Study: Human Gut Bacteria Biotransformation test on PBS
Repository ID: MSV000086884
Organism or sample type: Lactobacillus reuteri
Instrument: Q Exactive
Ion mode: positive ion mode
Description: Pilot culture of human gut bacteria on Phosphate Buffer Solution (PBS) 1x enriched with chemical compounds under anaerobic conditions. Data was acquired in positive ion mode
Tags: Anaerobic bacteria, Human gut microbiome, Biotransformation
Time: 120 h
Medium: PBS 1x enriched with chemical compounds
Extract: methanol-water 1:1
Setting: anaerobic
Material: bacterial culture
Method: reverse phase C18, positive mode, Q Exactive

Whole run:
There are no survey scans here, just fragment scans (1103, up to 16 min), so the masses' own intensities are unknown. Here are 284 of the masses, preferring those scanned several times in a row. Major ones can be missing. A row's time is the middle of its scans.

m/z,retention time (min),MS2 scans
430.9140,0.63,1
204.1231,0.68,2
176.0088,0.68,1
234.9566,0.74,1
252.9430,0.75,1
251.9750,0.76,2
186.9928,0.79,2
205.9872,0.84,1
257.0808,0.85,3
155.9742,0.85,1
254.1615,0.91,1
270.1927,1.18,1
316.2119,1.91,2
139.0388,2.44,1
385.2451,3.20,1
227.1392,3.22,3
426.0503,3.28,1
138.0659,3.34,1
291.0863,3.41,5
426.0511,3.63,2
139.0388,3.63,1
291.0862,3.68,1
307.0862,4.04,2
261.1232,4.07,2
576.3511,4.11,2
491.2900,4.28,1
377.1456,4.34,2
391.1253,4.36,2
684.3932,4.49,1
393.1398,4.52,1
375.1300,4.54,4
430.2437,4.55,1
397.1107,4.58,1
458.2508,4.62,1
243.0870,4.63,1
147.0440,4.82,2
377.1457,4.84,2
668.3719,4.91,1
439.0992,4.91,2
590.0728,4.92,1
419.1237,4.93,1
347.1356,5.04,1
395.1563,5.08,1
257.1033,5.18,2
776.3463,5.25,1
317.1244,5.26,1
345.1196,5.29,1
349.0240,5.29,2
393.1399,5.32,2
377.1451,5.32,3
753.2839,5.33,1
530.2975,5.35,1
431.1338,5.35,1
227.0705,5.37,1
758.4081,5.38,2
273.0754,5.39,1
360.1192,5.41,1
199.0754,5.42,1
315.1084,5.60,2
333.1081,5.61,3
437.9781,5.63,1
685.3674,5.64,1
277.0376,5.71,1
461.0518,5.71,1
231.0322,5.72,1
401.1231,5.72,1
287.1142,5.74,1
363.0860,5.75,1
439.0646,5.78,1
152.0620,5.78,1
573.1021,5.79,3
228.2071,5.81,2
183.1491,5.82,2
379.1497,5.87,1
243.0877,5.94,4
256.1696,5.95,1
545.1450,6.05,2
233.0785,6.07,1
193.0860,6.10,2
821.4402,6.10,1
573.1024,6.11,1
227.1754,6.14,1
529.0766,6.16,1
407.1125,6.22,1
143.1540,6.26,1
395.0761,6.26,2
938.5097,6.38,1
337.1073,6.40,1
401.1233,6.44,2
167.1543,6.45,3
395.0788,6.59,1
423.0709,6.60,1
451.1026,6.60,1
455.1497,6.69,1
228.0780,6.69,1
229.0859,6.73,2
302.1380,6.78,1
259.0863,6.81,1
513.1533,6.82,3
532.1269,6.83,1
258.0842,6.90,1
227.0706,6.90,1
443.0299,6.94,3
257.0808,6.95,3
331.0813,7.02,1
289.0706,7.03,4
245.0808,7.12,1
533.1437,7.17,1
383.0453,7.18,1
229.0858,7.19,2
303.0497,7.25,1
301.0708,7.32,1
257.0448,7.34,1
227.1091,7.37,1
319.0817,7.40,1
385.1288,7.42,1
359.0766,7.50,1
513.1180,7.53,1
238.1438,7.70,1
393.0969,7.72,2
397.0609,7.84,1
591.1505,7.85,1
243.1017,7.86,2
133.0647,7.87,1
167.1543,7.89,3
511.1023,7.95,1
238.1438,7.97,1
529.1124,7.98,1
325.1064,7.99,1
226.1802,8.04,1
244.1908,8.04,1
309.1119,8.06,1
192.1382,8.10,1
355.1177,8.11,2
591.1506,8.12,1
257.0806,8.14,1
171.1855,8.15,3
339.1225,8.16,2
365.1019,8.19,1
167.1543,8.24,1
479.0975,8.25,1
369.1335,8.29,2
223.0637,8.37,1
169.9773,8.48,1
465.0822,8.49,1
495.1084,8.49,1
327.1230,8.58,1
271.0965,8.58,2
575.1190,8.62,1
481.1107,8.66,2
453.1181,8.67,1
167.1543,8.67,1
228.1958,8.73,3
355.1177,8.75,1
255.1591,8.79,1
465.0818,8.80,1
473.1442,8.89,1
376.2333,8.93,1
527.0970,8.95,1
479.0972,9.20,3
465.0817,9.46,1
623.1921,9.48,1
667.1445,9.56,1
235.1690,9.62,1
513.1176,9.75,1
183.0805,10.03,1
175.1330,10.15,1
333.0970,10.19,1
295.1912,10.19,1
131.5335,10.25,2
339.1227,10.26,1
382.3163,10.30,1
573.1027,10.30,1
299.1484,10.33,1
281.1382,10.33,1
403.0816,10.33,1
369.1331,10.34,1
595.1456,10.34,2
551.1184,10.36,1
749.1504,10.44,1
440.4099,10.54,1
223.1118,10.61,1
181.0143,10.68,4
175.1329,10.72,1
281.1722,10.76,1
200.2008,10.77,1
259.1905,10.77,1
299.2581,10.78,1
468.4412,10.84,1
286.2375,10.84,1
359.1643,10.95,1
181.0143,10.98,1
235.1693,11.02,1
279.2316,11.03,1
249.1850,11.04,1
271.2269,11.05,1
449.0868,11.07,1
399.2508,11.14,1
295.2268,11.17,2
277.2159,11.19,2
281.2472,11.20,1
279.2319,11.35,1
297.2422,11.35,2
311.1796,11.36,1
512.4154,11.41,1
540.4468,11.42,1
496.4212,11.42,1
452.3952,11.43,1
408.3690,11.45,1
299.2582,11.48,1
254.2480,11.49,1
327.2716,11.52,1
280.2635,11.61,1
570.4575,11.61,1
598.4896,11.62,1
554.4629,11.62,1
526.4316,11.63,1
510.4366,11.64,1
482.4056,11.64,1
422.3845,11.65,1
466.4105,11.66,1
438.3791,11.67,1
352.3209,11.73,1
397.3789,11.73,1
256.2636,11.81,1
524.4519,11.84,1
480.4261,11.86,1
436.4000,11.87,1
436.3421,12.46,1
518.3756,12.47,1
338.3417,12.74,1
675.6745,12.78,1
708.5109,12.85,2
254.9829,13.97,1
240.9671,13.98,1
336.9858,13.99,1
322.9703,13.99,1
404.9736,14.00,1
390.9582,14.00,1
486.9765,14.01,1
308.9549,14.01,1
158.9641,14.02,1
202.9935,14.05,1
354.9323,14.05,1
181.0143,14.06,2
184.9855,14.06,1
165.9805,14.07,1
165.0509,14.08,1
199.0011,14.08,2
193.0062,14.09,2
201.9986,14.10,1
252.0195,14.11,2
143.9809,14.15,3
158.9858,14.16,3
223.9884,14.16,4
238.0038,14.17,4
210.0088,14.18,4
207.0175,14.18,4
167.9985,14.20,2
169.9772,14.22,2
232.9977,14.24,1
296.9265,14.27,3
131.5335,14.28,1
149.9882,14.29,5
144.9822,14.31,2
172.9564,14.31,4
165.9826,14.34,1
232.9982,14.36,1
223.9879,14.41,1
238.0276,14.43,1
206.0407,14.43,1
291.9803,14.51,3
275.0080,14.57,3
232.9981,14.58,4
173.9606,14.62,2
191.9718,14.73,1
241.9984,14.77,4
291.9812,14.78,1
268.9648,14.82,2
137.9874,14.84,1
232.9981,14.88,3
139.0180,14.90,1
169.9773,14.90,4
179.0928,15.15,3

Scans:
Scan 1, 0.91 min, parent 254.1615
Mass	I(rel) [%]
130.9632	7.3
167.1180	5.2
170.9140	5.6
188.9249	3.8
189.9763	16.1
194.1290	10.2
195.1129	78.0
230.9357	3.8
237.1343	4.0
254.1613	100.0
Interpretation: [M+H]+ of C11H19N5O2; a weak lead is Verpacamide A, NC(N)=NCCCC1NC(=O)C2CCCN2C1=O or something close to it.
Peak assignments: 167.1180 C9H15N2O+; 194.1290 C10H16N3O+; 195.1129 C10H15N2O2+; 237.1343 C11H17N4O2+; 254.1613 precursor

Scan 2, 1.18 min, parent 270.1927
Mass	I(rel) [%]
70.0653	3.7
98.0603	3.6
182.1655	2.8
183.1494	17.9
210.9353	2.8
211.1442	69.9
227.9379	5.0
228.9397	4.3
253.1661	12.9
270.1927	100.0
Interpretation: [M+H]+ of C12H23N5O2; a weak lead is cyclo(L-Leu-Arg), CC(C)CC1NC(=O)C(CCCNC(=N)N)NC1=O or something close to it. Class: Carboxylic acids and derivatives.
Peak assignments: 70.0653 C4H8N+; 98.0603 C5H8NO+; 182.1655 C10H20N3+; 183.1494 C10H19N2O+; 211.1442 C11H19N2O2+; 253.1661 C12H21N4O2+; 270.1927 precursor
Chance of each structure for C12H23N5O2 [M+H]+: cyclo(L-Leu-Arg), CC(C)CC1NC(=O)C(CCCNC(=N)N)NC1=O: 38%; CCC(C)C1NC(=O)C(CCCNC(=N)N)NC1=O (in silico): 7%; other: 55%

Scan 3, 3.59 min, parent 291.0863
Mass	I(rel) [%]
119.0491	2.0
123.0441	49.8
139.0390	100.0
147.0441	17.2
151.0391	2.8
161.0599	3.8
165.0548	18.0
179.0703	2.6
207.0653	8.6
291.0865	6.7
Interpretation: [M+H]+, C15H14O6, Oc1cc(O)c2c(c1)OC(c1ccc(O)c(O)c1)C(O)C2, epicatechin [level 2] The spectrum does not separate it from 3`,4,4`,5,7-Pentahydroxyflavan (Oc1cc(O)c2c(c1)OC(c1ccc(O)c(O)c1)CC2O).
Peak assignments: 119.0491 C8H7O+; 123.0441 C7H7O2+; 139.0390 C7H7O3+; 147.0441 C9H7O2+; 151.0391 C8H7O3+; 161.0599 C10H9O2+; 165.0548 C9H9O3+; 179.0703 C10H11O3+; 207.0653 C11H11O4+; 291.0865 precursor

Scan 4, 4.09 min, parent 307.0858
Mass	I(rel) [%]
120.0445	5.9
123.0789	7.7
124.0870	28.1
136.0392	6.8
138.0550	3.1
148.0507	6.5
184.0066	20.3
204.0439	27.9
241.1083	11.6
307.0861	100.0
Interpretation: Likely Cc1cc(C)nc(NS(=O)(=O)c2ccc(NC=O)cc2)n1 (C13H14N4O3S, [M+H]+). Class: Benzene and substituted derivatives.
Peak assignments: 120.0445 C7H6NO+; 123.0789 C6H9N3+•; 124.0870 C6H10N3+; 136.0392 C7H6NO2+; 138.0550 C7H8NO2+; 148.0507 C7H6N3O+; 184.0066 C7H6NO3S+; 204.0439 C6H10N3O3S+; 241.1083 C13H13N4O+; 307.0861 precursor
Chance of each structure for C13H14N4O3S [M+H]+: Cc1cc(C)nc(NS(=O)(=O)c2ccc(NC=O)cc2)n1: 73%; other: 27%

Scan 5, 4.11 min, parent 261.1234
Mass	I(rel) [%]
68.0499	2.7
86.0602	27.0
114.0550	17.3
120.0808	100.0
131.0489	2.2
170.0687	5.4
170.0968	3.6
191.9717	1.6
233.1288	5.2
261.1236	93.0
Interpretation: Likely cyclo(Phe-4-Hyp), O=C1C(Cc2ccccc2)N=C(O)C2CC(O)CN12 (C14H16N2O3, [M+H]+).
Peak assignments: 86.0602 C4H8NO+; 114.0550 C5H8NO2+; 120.0808 C8H10N+ phenylalanine immonium; 233.1288 C13H17N2O2+; 261.1236 precursor
Chance of each structure for C14H16N2O3 [M+H]+: cyclo(Phe-4-Hyp), O=C1C(Cc2ccccc2)N=C(O)C2CC(O)CN12: 73%; cyclo(-L-Phe-D-6-Hyp), O=C1C(Cc2ccccc2)N=C(O)C2(O)CCCN12: 10%; other: 17%

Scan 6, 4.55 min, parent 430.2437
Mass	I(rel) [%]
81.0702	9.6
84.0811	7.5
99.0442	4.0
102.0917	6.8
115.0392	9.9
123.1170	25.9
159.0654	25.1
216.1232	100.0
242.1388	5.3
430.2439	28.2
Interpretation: Likely COC(=O)CCC(=O)OCCN1C(C)(C)CC(OC(=O)CCC(=O)OC)CC1(C)C (C21H35NO8, [M+H]+).
Peak assignments: 81.0702 C6H9+; 84.0811 C5H10N+ tetrahydropyridinium (piperidine type); 102.0917 C5H12NO+; 115.0392 C5H7O3+; 123.1170 C9H15+; 159.0654 C7H11O4+; 216.1232 C10H18NO4+; 242.1388 C12H20NO4+; 430.2439 precursor
Chance of each structure for C21H35NO8 [M+H]+: COC(=O)CCC(=O)OCCN1C(C)(C)CC(OC(=O)CCC(=O)OC)CC1(C)C: 77%; other: 23%

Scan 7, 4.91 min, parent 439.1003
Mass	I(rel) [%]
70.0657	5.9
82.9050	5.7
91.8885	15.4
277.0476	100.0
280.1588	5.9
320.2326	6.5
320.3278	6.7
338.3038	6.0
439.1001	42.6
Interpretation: [M+Na]+ of C21H20O9; a weak lead is Daidzin, O=c1c(-c2ccc(O)cc2)coc2cc(OC3OC(CO)C(O)C(O)C3O)ccc12 or something close to it. This ion alone may not settle the call.
Peak assignments: 277.0476 C15H10NaO4+; 439.1001 precursor

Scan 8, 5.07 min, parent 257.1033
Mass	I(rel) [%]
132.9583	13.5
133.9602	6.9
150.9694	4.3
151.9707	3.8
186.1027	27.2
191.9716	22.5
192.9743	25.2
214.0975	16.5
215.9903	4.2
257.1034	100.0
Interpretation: Likely Lumiflavin, Cc1cc2nc3c(O)nc(=O)nc-3n(C)c2cc1C (C13H12N4O2, [M+H]+).

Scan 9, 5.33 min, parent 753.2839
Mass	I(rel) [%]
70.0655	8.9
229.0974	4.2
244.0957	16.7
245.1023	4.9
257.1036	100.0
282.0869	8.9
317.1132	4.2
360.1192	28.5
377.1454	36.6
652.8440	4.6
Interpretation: Tentatively Riboflavin, Cc1cc2nc3c(=O)[nH]c(=O)nc-3n(CC(O)C(O)C(O)CO)c2cc1C (C17H20N4O6, [2M+H]+). This ion alone may not settle the call.
Peak assignments: 70.0655 C4H8N+; 229.0974 C13H13N2O2+; 244.0957 C12H12N4O2+•; 245.1023 C11H17O6+; 257.1036 C13H13N4O2+; 282.0869 C15H12N3O3+; 317.1132 C16H17N2O5+; 360.1192 C17H18N3O6+

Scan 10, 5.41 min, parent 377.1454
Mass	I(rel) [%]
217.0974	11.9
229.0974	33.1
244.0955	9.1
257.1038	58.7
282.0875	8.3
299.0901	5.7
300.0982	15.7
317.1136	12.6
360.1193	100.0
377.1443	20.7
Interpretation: Comes out with scan 9, and together they fit one molecule, C17H20N4O6, as [2M+H]+ there and [M+H]+ here. Likely Riboflavin, Cc1cc2nc3c(=O)[nH]c(=O)nc-3n(CC(O)C(O)C(O)CO)c2cc1C (C17H20N4O6, [M+H]+). Class: Pteridines and derivatives.
Peak assignments: 217.0974 C12H13N2O2+; 229.0974 C13H13N2O2+; 257.1038 C13H13N4O2+; 282.0875 C15H12N3O3+; 300.0982 C15H14N3O4+; 317.1136 C16H17N2O5+; 360.1193 C17H18N3O6+; 377.1443 precursor
Chance of each structure for C17H20N4O6 [M+H]+: Riboflavin, Cc1cc2nc3c(=O)[nH]c(=O)nc-3n(CC(O)C(O)C(O)CO)c2cc1C: 83%; other: 17%

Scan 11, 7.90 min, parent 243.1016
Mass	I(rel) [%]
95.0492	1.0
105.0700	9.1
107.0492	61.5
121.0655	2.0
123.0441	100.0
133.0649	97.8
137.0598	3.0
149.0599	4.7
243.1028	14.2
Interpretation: Equol, C15H14O3, [M+H]+, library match (level 2). SMILES Oc1ccc(C2COc3cc(O)ccc3C2)cc1.
Peak assignments: 105.0700 C8H9+; 107.0492 C7H7O+ hydroxybenzyl; 121.0655 C8H9O+; 123.0441 C7H7O2+; 133.0649 C9H9O+; 137.0598 C8H9O2+; 149.0599 C9H9O2+; 243.1028 precursor

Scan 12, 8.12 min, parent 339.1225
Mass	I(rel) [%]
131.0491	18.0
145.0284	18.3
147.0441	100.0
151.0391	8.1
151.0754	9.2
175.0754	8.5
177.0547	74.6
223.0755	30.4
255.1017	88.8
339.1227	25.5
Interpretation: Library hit: Demethoxycurcumin; C20H18O5; [M+H]+; COc1cc(C=CC(=O)CC(=O)C=Cc2ccc(O)cc2)ccc1O.
Peak assignments: 131.0491 C9H7O+; 145.0284 C9H5O2+; 147.0441 C9H7O2+ coumaroyl acylium; 151.0391 C8H7O3+; 151.0754 C9H11O2+; 175.0754 C11H11O2+; 177.0547 C10H9O3+ feruloyl acylium; 223.0755 C15H11O2+; 255.1017 C16H15O3+; 339.1227 precursor

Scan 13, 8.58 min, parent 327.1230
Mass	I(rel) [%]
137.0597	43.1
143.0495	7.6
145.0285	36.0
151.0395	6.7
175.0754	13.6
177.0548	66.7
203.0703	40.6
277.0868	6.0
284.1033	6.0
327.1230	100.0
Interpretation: Tentatively 1,5-Bis(4-hydroxy-3-methoxyphenyl)-1,4-pentadien-3-one, COc1cc(C=CC(=O)C=Cc2ccc(O)c(OC)c2)ccc1O (C19H18O5, [M+H]+).
Peak assignments: 137.0597 C8H9O2+; 143.0495 C10H7O+; 145.0285 C9H5O2+; 151.0395 C8H7O3+; 175.0754 C11H11O2+; 177.0548 C10H9O3+; 203.0703 C12H11O3+; 277.0868 C18H13O3+; 327.1230 precursor
Chance of each structure for C19H18O5 [M+H]+: 1,5-Bis(4-hydroxy-3-methoxyphenyl)-1,4-pentadien-3-one, COc1cc(C=CC(=O)C=Cc2ccc(O)c(OC)c2)ccc1O: 62%; 1,5-bis(2-hydroxy-5-methoxyphenyl)penta-1,4-dien-3-one, COc1ccc(O)c(C=CC(=O)C=Cc2cc(OC)ccc2O)c1: 9%; other: 29%

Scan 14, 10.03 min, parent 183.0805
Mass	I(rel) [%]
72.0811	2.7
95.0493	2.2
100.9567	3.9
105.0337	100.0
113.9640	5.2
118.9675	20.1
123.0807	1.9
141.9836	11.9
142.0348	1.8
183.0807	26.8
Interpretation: Likely Benzophenone, O=C(c1ccccc1)c1ccccc1 (C13H10O, [M+H]+).
Peak assignments: 105.0337 C7H5O+ benzoyl; 183.0807 precursor
Chance of each structure for C13H10O [M+H]+: Benzophenone, O=C(c1ccccc1)c1ccccc1: 88%; other: 12%

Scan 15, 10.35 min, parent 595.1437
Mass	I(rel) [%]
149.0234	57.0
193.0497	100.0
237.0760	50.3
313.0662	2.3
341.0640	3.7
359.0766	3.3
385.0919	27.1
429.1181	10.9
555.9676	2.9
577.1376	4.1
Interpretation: Tentatively O=C(O)c1ccc(C(=O)OCCOC(=O)c2ccc(C(=O)OCCOC(=O)c3ccc(C(=O)OCCO)cc3)cc2)cc1 (C30H26O13, [M+H]+).
Peak assignments: 149.0234 C8H5O3+; 193.0497 C10H9O4+; 237.0760 C12H13O5+; 385.0919 C20H17O8+; 429.1181 C22H21O9+
Chance of each structure for C30H26O13 [M+H]+: O=C(O)c1ccc(C(=O)OCCOC(=O)c2ccc(C(=O)OCCOC(=O)c3ccc(C(=O)OCCO)cc3)cc2)cc1: 59%; other: 41%

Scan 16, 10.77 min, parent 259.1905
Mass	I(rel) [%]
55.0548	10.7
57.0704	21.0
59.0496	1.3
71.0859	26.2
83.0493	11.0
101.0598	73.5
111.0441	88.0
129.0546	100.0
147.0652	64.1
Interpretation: Likely Mono(2-ethylhexyl) adipate, CCCCC(CC)COC(=O)CCCCC(=O)O or a close isomer (C14H26O4, [M+H]+). Class: Fatty Acyls.
Peak assignments: 55.0548 C4H7+; 57.0704 C4H9+; 71.0859 C5H11+; 83.0493 C5H7O+; 101.0598 C5H9O2+; 111.0441 C6H7O2+; 129.0546 C6H9O3+; 147.0652 C6H11O4+
Chance of each structure for C14H26O4 [M+H]+: Mono(2-ethylhexyl) adipate, CCCCC(CC)COC(=O)CCCCC(=O)O: 40%; Diisobutyl adipate, CC(C)COC(=O)CCCCC(=O)OCC(C)C: 4%; other: 56%

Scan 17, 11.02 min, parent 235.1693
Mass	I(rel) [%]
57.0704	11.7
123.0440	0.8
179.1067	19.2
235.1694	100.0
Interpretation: Likely 3,5-Ditert-butyl-4-hydroxybenzaldehyde, CC(C)(C)c1cc(C=O)cc(C(C)(C)C)c1O (C15H22O2, [M+H]+).
Peak assignments: 57.0704 C4H9+; 123.0440 C7H7O2+; 179.1067 C11H15O2+; 235.1694 precursor
Chance of each structure for C15H22O2 [M+H]+: 3,5-Ditert-butyl-4-hydroxybenzaldehyde, CC(C)(C)c1cc(C=O)cc(C(C)(C)C)c1O: 88%; 3,5-Di-tert-butylsalicylaldehyde, CC(C)(C)c1cc(C=O)c(O)c(C(C)(C)C)c1: 6%; other: 6%

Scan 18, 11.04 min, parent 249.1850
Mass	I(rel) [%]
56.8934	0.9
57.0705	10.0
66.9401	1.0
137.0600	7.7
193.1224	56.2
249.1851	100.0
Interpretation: Likely 3',5'-Bis(tert-butyl)-4'-hydroxyacetophenone, CC(=O)c1cc(C(C)(C)C)c(O)c(C(C)(C)C)c1 (C16H24O2, [M+H]+).
Peak assignments: 57.0705 C4H9+; 137.0600 C8H9O2+; 193.1224 C12H17O2+; 249.1851 precursor
Chance of each structure for C16H24O2 [M+H]+: 3',5'-Bis(tert-butyl)-4'-hydroxyacetophenone, CC(=O)c1cc(C(C)(C)C)c(O)c(C(C)(C)C)c1: 76%; 1-(3,5-ditert-butyl-2-hydroxyphenyl)ethanone, CC(=O)c1cc(C(C)(C)C)cc(C(C)(C)C)c1O: 3%; 7-tert-butyl-2,2,8-trimethyl-3,4-dihydrochromen-6-ol, Cc1c2c(cc(O)c1C(C)(C)C)CCC(C)(C)O2: 3%; other: 18%

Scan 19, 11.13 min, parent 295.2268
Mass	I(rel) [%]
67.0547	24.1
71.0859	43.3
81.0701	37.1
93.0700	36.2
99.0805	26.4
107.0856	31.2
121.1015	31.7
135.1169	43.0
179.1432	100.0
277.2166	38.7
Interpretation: FA 18:3;O, C18H30O3, [M+H]+ (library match). Only the carbons, unsaturation and extra oxygens of the chain are known.
Peak assignments: 67.0547 C5H7+; 71.0859 C5H11+; 81.0701 C6H9+; 93.0700 C7H9+; 99.0805 C6H11O+; 107.0856 C8H11+; 121.1015 C9H13+; 135.1169 C10H15+; 179.1432 C12H19O+; 277.2166 C18H29O2+

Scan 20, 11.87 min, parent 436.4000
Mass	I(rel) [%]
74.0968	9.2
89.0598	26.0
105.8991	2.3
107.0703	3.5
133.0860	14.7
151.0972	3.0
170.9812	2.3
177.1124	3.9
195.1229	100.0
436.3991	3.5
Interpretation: [M+NH4]+ of C24H50O5; a weak lead is 2-[2-[2-(2-hexadecoxyethoxy)ethoxy]ethoxy]ethanol, CCCCCCCCCCCCCCCCOCCOCCOCCOCCO or something close to it. Class: Organooxygen compounds.
Peak assignments: 195.1229 C8H19O5+; 436.3991 precursor

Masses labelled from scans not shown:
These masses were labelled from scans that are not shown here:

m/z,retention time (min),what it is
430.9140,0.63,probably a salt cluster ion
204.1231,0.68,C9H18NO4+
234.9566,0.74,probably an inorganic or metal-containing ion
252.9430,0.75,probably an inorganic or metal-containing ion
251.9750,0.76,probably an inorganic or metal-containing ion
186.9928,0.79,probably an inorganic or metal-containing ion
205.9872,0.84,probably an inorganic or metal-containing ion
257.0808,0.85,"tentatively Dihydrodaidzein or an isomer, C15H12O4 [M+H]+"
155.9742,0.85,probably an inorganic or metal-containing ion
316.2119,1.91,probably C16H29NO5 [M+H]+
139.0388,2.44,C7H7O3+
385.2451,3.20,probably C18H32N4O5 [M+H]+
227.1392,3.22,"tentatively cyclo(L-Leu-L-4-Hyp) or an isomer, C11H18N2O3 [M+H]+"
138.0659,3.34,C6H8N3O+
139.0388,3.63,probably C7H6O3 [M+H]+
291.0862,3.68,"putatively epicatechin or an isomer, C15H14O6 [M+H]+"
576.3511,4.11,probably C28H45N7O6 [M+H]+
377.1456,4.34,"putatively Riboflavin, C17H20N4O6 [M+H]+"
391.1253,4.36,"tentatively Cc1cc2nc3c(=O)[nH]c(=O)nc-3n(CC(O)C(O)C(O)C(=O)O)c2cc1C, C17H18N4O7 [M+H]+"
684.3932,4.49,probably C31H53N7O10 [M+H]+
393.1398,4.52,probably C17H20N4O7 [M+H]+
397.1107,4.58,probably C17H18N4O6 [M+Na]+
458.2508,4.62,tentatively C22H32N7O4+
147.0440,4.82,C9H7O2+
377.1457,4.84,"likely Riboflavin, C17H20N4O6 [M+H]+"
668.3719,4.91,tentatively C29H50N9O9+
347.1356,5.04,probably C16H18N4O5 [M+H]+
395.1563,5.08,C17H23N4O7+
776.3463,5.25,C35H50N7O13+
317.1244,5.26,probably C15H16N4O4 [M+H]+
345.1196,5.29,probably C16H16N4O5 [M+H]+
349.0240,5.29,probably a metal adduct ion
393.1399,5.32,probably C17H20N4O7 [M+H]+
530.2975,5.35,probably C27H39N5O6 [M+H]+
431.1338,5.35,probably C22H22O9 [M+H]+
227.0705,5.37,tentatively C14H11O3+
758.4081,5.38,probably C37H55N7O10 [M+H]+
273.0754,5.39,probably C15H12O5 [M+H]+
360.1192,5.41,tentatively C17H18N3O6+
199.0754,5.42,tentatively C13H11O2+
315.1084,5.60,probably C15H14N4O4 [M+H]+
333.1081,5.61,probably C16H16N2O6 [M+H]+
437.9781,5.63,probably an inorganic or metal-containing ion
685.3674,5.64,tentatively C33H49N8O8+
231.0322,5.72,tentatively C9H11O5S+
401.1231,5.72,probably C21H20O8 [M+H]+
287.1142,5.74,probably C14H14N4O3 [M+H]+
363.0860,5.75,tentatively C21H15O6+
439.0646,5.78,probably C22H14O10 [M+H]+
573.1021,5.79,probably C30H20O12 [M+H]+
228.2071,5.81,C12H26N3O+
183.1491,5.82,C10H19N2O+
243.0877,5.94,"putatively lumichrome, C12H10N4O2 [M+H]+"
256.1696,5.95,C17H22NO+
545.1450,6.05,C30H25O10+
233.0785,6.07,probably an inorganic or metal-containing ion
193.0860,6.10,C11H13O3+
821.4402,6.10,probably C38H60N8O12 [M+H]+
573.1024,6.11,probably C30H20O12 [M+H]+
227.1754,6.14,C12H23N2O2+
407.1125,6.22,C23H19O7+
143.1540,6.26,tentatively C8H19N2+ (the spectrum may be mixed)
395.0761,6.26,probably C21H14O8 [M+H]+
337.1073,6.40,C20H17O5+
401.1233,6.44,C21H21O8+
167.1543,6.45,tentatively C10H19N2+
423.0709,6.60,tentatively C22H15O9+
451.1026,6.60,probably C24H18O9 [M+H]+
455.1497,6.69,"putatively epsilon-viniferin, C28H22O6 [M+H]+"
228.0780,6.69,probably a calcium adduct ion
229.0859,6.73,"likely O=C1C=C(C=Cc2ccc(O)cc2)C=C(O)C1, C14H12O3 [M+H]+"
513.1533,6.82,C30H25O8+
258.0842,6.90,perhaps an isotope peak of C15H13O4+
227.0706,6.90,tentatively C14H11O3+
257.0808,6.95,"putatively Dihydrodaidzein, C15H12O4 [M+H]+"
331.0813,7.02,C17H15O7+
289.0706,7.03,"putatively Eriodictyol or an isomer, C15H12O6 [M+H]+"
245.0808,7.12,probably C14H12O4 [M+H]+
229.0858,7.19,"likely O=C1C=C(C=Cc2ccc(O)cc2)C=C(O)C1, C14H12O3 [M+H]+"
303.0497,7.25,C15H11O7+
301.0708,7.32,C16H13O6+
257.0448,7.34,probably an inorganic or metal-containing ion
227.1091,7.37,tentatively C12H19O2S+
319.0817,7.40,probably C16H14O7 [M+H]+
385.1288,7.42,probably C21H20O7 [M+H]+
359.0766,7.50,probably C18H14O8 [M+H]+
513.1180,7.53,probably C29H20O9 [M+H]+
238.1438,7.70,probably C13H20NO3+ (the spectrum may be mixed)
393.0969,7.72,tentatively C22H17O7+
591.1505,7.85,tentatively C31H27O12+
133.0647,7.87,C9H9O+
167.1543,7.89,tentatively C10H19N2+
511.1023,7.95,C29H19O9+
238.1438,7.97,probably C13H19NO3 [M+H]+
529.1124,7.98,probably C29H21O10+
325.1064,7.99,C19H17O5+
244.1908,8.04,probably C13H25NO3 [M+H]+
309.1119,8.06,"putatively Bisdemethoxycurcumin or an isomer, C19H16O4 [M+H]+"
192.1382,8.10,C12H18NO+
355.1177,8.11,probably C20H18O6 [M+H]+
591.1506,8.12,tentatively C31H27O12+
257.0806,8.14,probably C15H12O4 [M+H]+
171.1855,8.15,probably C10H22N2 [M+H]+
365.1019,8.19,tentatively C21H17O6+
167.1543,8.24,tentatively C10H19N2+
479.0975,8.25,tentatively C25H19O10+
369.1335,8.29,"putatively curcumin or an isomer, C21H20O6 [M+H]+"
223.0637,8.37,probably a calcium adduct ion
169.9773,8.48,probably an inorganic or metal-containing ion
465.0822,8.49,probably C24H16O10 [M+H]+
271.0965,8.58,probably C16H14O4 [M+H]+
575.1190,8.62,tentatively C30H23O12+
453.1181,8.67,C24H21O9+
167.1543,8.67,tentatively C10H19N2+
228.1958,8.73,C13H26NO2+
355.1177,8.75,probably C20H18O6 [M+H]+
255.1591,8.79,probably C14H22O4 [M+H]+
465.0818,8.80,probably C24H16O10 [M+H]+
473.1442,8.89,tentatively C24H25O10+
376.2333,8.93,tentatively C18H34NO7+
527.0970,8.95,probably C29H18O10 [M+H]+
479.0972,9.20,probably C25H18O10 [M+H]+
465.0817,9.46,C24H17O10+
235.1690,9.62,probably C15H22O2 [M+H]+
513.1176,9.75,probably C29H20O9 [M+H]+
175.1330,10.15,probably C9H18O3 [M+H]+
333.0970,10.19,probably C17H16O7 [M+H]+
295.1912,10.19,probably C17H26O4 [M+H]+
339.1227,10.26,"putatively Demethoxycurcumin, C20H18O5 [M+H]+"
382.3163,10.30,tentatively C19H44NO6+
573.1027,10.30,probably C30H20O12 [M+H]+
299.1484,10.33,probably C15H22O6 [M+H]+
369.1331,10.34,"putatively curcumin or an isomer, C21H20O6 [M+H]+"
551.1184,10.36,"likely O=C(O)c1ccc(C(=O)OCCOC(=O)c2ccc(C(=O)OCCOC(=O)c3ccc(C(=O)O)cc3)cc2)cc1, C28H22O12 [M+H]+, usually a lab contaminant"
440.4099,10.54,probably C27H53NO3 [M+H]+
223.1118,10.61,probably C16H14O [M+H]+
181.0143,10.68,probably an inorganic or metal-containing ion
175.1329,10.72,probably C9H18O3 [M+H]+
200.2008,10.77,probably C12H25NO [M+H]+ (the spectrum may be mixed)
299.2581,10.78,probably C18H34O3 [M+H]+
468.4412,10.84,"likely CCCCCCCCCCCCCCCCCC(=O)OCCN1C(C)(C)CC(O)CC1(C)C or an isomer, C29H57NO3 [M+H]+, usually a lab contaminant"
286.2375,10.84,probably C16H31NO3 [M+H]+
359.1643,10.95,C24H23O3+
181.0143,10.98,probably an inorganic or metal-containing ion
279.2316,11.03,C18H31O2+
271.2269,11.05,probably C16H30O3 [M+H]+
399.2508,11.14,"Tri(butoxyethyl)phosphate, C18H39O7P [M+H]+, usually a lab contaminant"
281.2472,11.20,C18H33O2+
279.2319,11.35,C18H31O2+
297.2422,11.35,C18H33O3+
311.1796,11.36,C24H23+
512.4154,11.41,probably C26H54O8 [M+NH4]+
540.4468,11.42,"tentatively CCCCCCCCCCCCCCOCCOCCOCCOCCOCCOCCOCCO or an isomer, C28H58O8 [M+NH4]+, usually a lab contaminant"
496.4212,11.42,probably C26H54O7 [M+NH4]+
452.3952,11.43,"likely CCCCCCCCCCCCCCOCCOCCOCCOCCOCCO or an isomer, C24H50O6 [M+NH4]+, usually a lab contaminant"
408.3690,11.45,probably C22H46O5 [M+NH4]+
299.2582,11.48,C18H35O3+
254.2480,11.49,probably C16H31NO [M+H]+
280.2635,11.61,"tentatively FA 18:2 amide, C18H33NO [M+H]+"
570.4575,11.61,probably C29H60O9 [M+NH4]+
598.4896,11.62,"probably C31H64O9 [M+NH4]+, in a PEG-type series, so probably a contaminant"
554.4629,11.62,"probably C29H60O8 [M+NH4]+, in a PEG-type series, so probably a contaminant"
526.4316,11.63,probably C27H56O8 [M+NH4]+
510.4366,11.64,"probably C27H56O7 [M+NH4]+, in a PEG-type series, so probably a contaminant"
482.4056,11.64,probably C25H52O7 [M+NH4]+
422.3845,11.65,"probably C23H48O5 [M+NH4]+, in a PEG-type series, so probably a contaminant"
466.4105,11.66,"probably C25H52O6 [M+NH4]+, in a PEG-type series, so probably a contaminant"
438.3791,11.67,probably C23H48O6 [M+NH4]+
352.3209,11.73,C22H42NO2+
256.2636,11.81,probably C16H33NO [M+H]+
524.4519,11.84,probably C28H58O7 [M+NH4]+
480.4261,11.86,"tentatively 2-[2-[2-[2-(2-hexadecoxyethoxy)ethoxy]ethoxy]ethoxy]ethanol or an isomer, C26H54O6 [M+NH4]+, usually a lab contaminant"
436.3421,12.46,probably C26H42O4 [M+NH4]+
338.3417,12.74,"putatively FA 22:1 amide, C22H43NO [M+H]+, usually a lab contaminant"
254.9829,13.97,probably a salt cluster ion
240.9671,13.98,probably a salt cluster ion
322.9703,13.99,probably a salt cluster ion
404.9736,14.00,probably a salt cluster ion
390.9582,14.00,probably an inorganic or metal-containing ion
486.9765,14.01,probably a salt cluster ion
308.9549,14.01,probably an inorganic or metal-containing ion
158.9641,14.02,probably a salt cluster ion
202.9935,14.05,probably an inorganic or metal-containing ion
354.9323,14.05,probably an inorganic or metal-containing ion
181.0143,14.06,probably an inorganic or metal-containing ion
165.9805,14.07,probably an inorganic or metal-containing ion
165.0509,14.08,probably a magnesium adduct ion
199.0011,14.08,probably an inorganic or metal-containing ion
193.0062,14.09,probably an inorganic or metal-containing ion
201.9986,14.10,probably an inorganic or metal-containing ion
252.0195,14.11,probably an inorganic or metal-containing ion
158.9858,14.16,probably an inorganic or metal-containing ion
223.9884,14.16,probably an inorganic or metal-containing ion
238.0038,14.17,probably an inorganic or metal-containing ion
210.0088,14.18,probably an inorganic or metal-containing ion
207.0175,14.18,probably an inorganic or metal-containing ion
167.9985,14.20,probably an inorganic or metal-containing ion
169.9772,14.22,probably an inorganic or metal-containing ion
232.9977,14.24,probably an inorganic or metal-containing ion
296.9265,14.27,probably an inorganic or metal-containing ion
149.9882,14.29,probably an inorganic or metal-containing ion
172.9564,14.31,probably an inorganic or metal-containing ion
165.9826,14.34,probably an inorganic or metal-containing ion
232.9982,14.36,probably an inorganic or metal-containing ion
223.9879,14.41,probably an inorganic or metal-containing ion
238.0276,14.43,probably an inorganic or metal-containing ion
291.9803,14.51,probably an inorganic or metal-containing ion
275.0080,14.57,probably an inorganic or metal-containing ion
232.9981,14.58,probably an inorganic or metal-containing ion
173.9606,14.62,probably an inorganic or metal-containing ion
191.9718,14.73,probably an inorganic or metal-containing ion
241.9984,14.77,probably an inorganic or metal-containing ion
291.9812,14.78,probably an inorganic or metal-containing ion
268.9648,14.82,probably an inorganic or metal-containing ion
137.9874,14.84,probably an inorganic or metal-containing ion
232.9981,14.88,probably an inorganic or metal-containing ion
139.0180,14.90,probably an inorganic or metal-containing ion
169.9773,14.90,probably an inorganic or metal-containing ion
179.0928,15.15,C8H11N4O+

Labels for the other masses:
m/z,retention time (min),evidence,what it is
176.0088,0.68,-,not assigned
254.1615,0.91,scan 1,"tentatively Verpacamide A or an isomer, C11H19N5O2 [M+H]+"
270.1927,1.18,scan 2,"tentatively cyclo(L-Leu-Arg) or an isomer, C12H23N5O2 [M+H]+"
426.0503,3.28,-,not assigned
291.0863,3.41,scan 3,"putatively epicatechin or an isomer, C15H14O6 [M+H]+"
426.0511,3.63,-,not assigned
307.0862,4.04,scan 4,"likely Cc1cc(C)nc(NS(=O)(=O)c2ccc(NC=O)cc2)n1, C13H14N4O3S [M+H]+"
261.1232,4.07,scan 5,"likely cyclo(Phe-4-Hyp), C14H16N2O3 [M+H]+"
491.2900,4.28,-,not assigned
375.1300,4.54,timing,probably [M+H-H2O]+ of the molecule that gives 393.1398 (C17H20N4O7)
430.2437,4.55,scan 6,"likely COC(=O)CCC(=O)OCCN1C(C)(C)CC(OC(=O)CCC(=O)OC)CC1(C)C, C21H35NO8 [M+H]+, usually a lab contaminant"
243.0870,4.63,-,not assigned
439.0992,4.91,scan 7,"tentatively Daidzin or an isomer, C21H20O9 [M+Na]+"
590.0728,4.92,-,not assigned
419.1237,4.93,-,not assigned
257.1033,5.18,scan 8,"likely Lumiflavin, C13H12N4O2 [M+H]+"
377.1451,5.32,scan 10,"likely Riboflavin, C17H20N4O6 [M+H]+"
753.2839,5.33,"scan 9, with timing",probably [2M+H]+ of the molecule that gives 377.1451 (likely Riboflavin)
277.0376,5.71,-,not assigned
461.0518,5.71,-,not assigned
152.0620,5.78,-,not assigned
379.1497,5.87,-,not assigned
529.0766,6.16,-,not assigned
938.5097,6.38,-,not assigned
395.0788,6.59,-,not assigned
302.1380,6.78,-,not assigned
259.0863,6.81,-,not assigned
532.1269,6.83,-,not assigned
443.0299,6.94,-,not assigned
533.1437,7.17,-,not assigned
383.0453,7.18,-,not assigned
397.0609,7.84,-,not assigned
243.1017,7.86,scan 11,"putatively Equol, C15H14O3 [M+H]+"
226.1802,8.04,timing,probably [M+H-H2O]+ of the molecule that gives 244.1908 (C13H25NO3)
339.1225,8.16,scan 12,"putatively Demethoxycurcumin, C20H18O5 [M+H]+"
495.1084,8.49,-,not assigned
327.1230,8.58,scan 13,"tentatively 1,5-Bis(4-hydroxy-3-methoxyphenyl)-1,4-pentadien-3-one, C19H18O5 [M+H]+"
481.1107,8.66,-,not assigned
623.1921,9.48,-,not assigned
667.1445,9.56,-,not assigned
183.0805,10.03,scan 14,"likely Benzophenone, C13H10O [M+H]+, usually a lab contaminant"
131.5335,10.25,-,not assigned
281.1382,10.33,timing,probably [M+H-H2O]+ of the molecule that gives 299.1484 (C15H22O6)
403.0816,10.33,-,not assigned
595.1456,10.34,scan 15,"tentatively O=C(O)c1ccc(C(=O)OCCOC(=O)c2ccc(C(=O)OCCOC(=O)c3ccc(C(=O)OCCO)cc3)cc2)cc1, C30H26O13 [M+H]+, usually a lab contaminant"
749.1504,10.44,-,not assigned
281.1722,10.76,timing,"probably [M+Na]+ of the molecule that gives 259.1905 (likely Mono(2-ethylhexyl) adipate or an isomer), usually a lab contaminant"
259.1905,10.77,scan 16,"likely Mono(2-ethylhexyl) adipate or an isomer, C14H26O4 [M+H]+, usually a lab contaminant"
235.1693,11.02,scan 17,"likely 3,5-Ditert-butyl-4-hydroxybenzaldehyde, C15H22O2 [M+H]+, usually a lab contaminant"
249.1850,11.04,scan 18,"likely 3',5'-Bis(tert-butyl)-4'-hydroxyacetophenone, C16H24O2 [M+H]+, usually a lab contaminant"
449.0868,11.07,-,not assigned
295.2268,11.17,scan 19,"putatively FA 18:3;O, C18H30O3 [M+H]+"
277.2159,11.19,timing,probably [M+H-H2O]+ of the molecule that gives 295.2268 (putatively FA 18:3;O)
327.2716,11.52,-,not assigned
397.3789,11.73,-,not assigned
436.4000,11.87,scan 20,"tentatively 2-[2-[2-(2-hexadecoxyethoxy)ethoxy]ethoxy]ethanol or an isomer, C24H50O5 [M+NH4]+, usually a lab contaminant"
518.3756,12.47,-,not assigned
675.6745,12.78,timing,"probably [2M+H]+ of the molecule that gives 338.3417 (putatively FA 22:1 amide), usually a lab contaminant"
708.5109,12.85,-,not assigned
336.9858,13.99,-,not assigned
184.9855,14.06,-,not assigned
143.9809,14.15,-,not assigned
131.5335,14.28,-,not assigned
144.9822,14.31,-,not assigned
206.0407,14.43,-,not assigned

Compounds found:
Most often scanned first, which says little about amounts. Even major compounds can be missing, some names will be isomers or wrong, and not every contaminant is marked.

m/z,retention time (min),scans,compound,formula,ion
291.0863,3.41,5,putatively epicatechin or an isomer,C15H14O6,[M+H]+
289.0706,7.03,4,putatively Eriodictyol or an isomer,C15H12O6,[M+H]+
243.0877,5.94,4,putatively lumichrome,C12H10N4O2,[M+H]+
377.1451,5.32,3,likely Riboflavin,C17H20N4O6,[M+H]+
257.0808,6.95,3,putatively Dihydrodaidzein,C15H12O4,[M+H]+
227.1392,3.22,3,tentatively cyclo(L-Leu-L-4-Hyp) or an isomer,C11H18N2O3,[M+H]+
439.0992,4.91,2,tentatively Daidzin or an isomer,C21H20O9,[M+Na]+
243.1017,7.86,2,putatively Equol,C15H14O3,[M+H]+
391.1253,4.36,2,tentatively Cc1cc2nc3c(=O)[nH]c(=O)nc-3n(CC(O)C(O)C(O)C(=O)O)c2cc1C,C17H18N4O7,[M+H]+
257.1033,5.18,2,likely Lumiflavin,C13H12N4O2,[M+H]+
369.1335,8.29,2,putatively curcumin or an isomer,C21H20O6,[M+H]+
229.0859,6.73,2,likely O=C1C=C(C=Cc2ccc(O)cc2)C=C(O)C1,C14H12O3,[M+H]+
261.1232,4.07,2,likely cyclo(Phe-4-Hyp),C14H16N2O3,[M+H]+
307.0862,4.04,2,likely Cc1cc(C)nc(NS(=O)(=O)c2ccc(NC=O)cc2)n1,C13H14N4O3S,[M+H]+
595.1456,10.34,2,"tentatively O=C(O)c1ccc(C(=O)OCCOC(=O)c2ccc(C(=O)OCCOC(=O)c3ccc(C(=O)OCCO)cc3)cc2)cc1, usually a lab contaminant",C30H26O13,[M+H]+
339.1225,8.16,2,putatively Demethoxycurcumin,C20H18O5,[M+H]+
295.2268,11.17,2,putatively FA 18:3;O,C18H30O3,[M+H]+
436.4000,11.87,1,"tentatively 2-[2-[2-(2-hexadecoxyethoxy)ethoxy]ethoxy]ethanol or an isomer, usually a lab contaminant",C24H50O5,[M+NH4]+
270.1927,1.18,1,tentatively cyclo(L-Leu-Arg) or an isomer,C12H23N5O2,[M+H]+
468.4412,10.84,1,"likely CCCCCCCCCCCCCCCCCC(=O)OCCN1C(C)(C)CC(O)CC1(C)C or an isomer, usually a lab contaminant",C29H57NO3,[M+H]+
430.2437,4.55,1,"likely COC(=O)CCC(=O)OCCN1C(C)(C)CC(OC(=O)CCC(=O)OC)CC1(C)C, usually a lab contaminant",C21H35NO8,[M+H]+
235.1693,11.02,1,"likely 3,5-Ditert-butyl-4-hydroxybenzaldehyde, usually a lab contaminant",C15H22O2,[M+H]+
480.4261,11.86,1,"tentatively 2-[2-[2-[2-(2-hexadecoxyethoxy)ethoxy]ethoxy]ethoxy]ethanol or an isomer, usually a lab contaminant",C26H54O6,[M+NH4]+
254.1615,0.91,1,tentatively Verpacamide A or an isomer,C11H19N5O2,[M+H]+
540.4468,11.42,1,"tentatively CCCCCCCCCCCCCCOCCOCCOCCOCCOCCOCCOCCO or an isomer, usually a lab contaminant",C28H58O8,[M+NH4]+
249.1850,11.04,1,"likely 3',5'-Bis(tert-butyl)-4'-hydroxyacetophenone, usually a lab contaminant",C16H24O2,[M+H]+
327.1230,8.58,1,"tentatively 1,5-Bis(4-hydroxy-3-methoxyphenyl)-1,4-pentadien-3-one",C19H18O5,[M+H]+
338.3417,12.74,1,"putatively FA 22:1 amide, usually a lab contaminant",C22H43NO,[M+H]+
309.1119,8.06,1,putatively Bisdemethoxycurcumin or an isomer,C19H16O4,[M+H]+
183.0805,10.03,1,"likely Benzophenone, usually a lab contaminant",C13H10O,[M+H]+
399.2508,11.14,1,"Tri(butoxyethyl)phosphate, usually a lab contaminant",C18H39O7P,[M+H]+
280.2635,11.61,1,tentatively FA 18:2 amide,C18H33NO,[M+H]+
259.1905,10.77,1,"likely Mono(2-ethylhexyl) adipate or an isomer, usually a lab contaminant",C14H26O4,[M+H]+
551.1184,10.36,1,"likely O=C(O)c1ccc(C(=O)OCCOC(=O)c2ccc(C(=O)OCCOC(=O)c3ccc(C(=O)O)cc3)cc2)cc1, usually a lab contaminant",C28H22O12,[M+H]+
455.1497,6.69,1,putatively epsilon-viniferin,C28H22O6,[M+H]+
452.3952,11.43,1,"likely CCCCCCCCCCCCCCOCCOCCOCCOCCOCCO or an isomer, usually a lab contaminant",C24H50O6,[M+NH4]+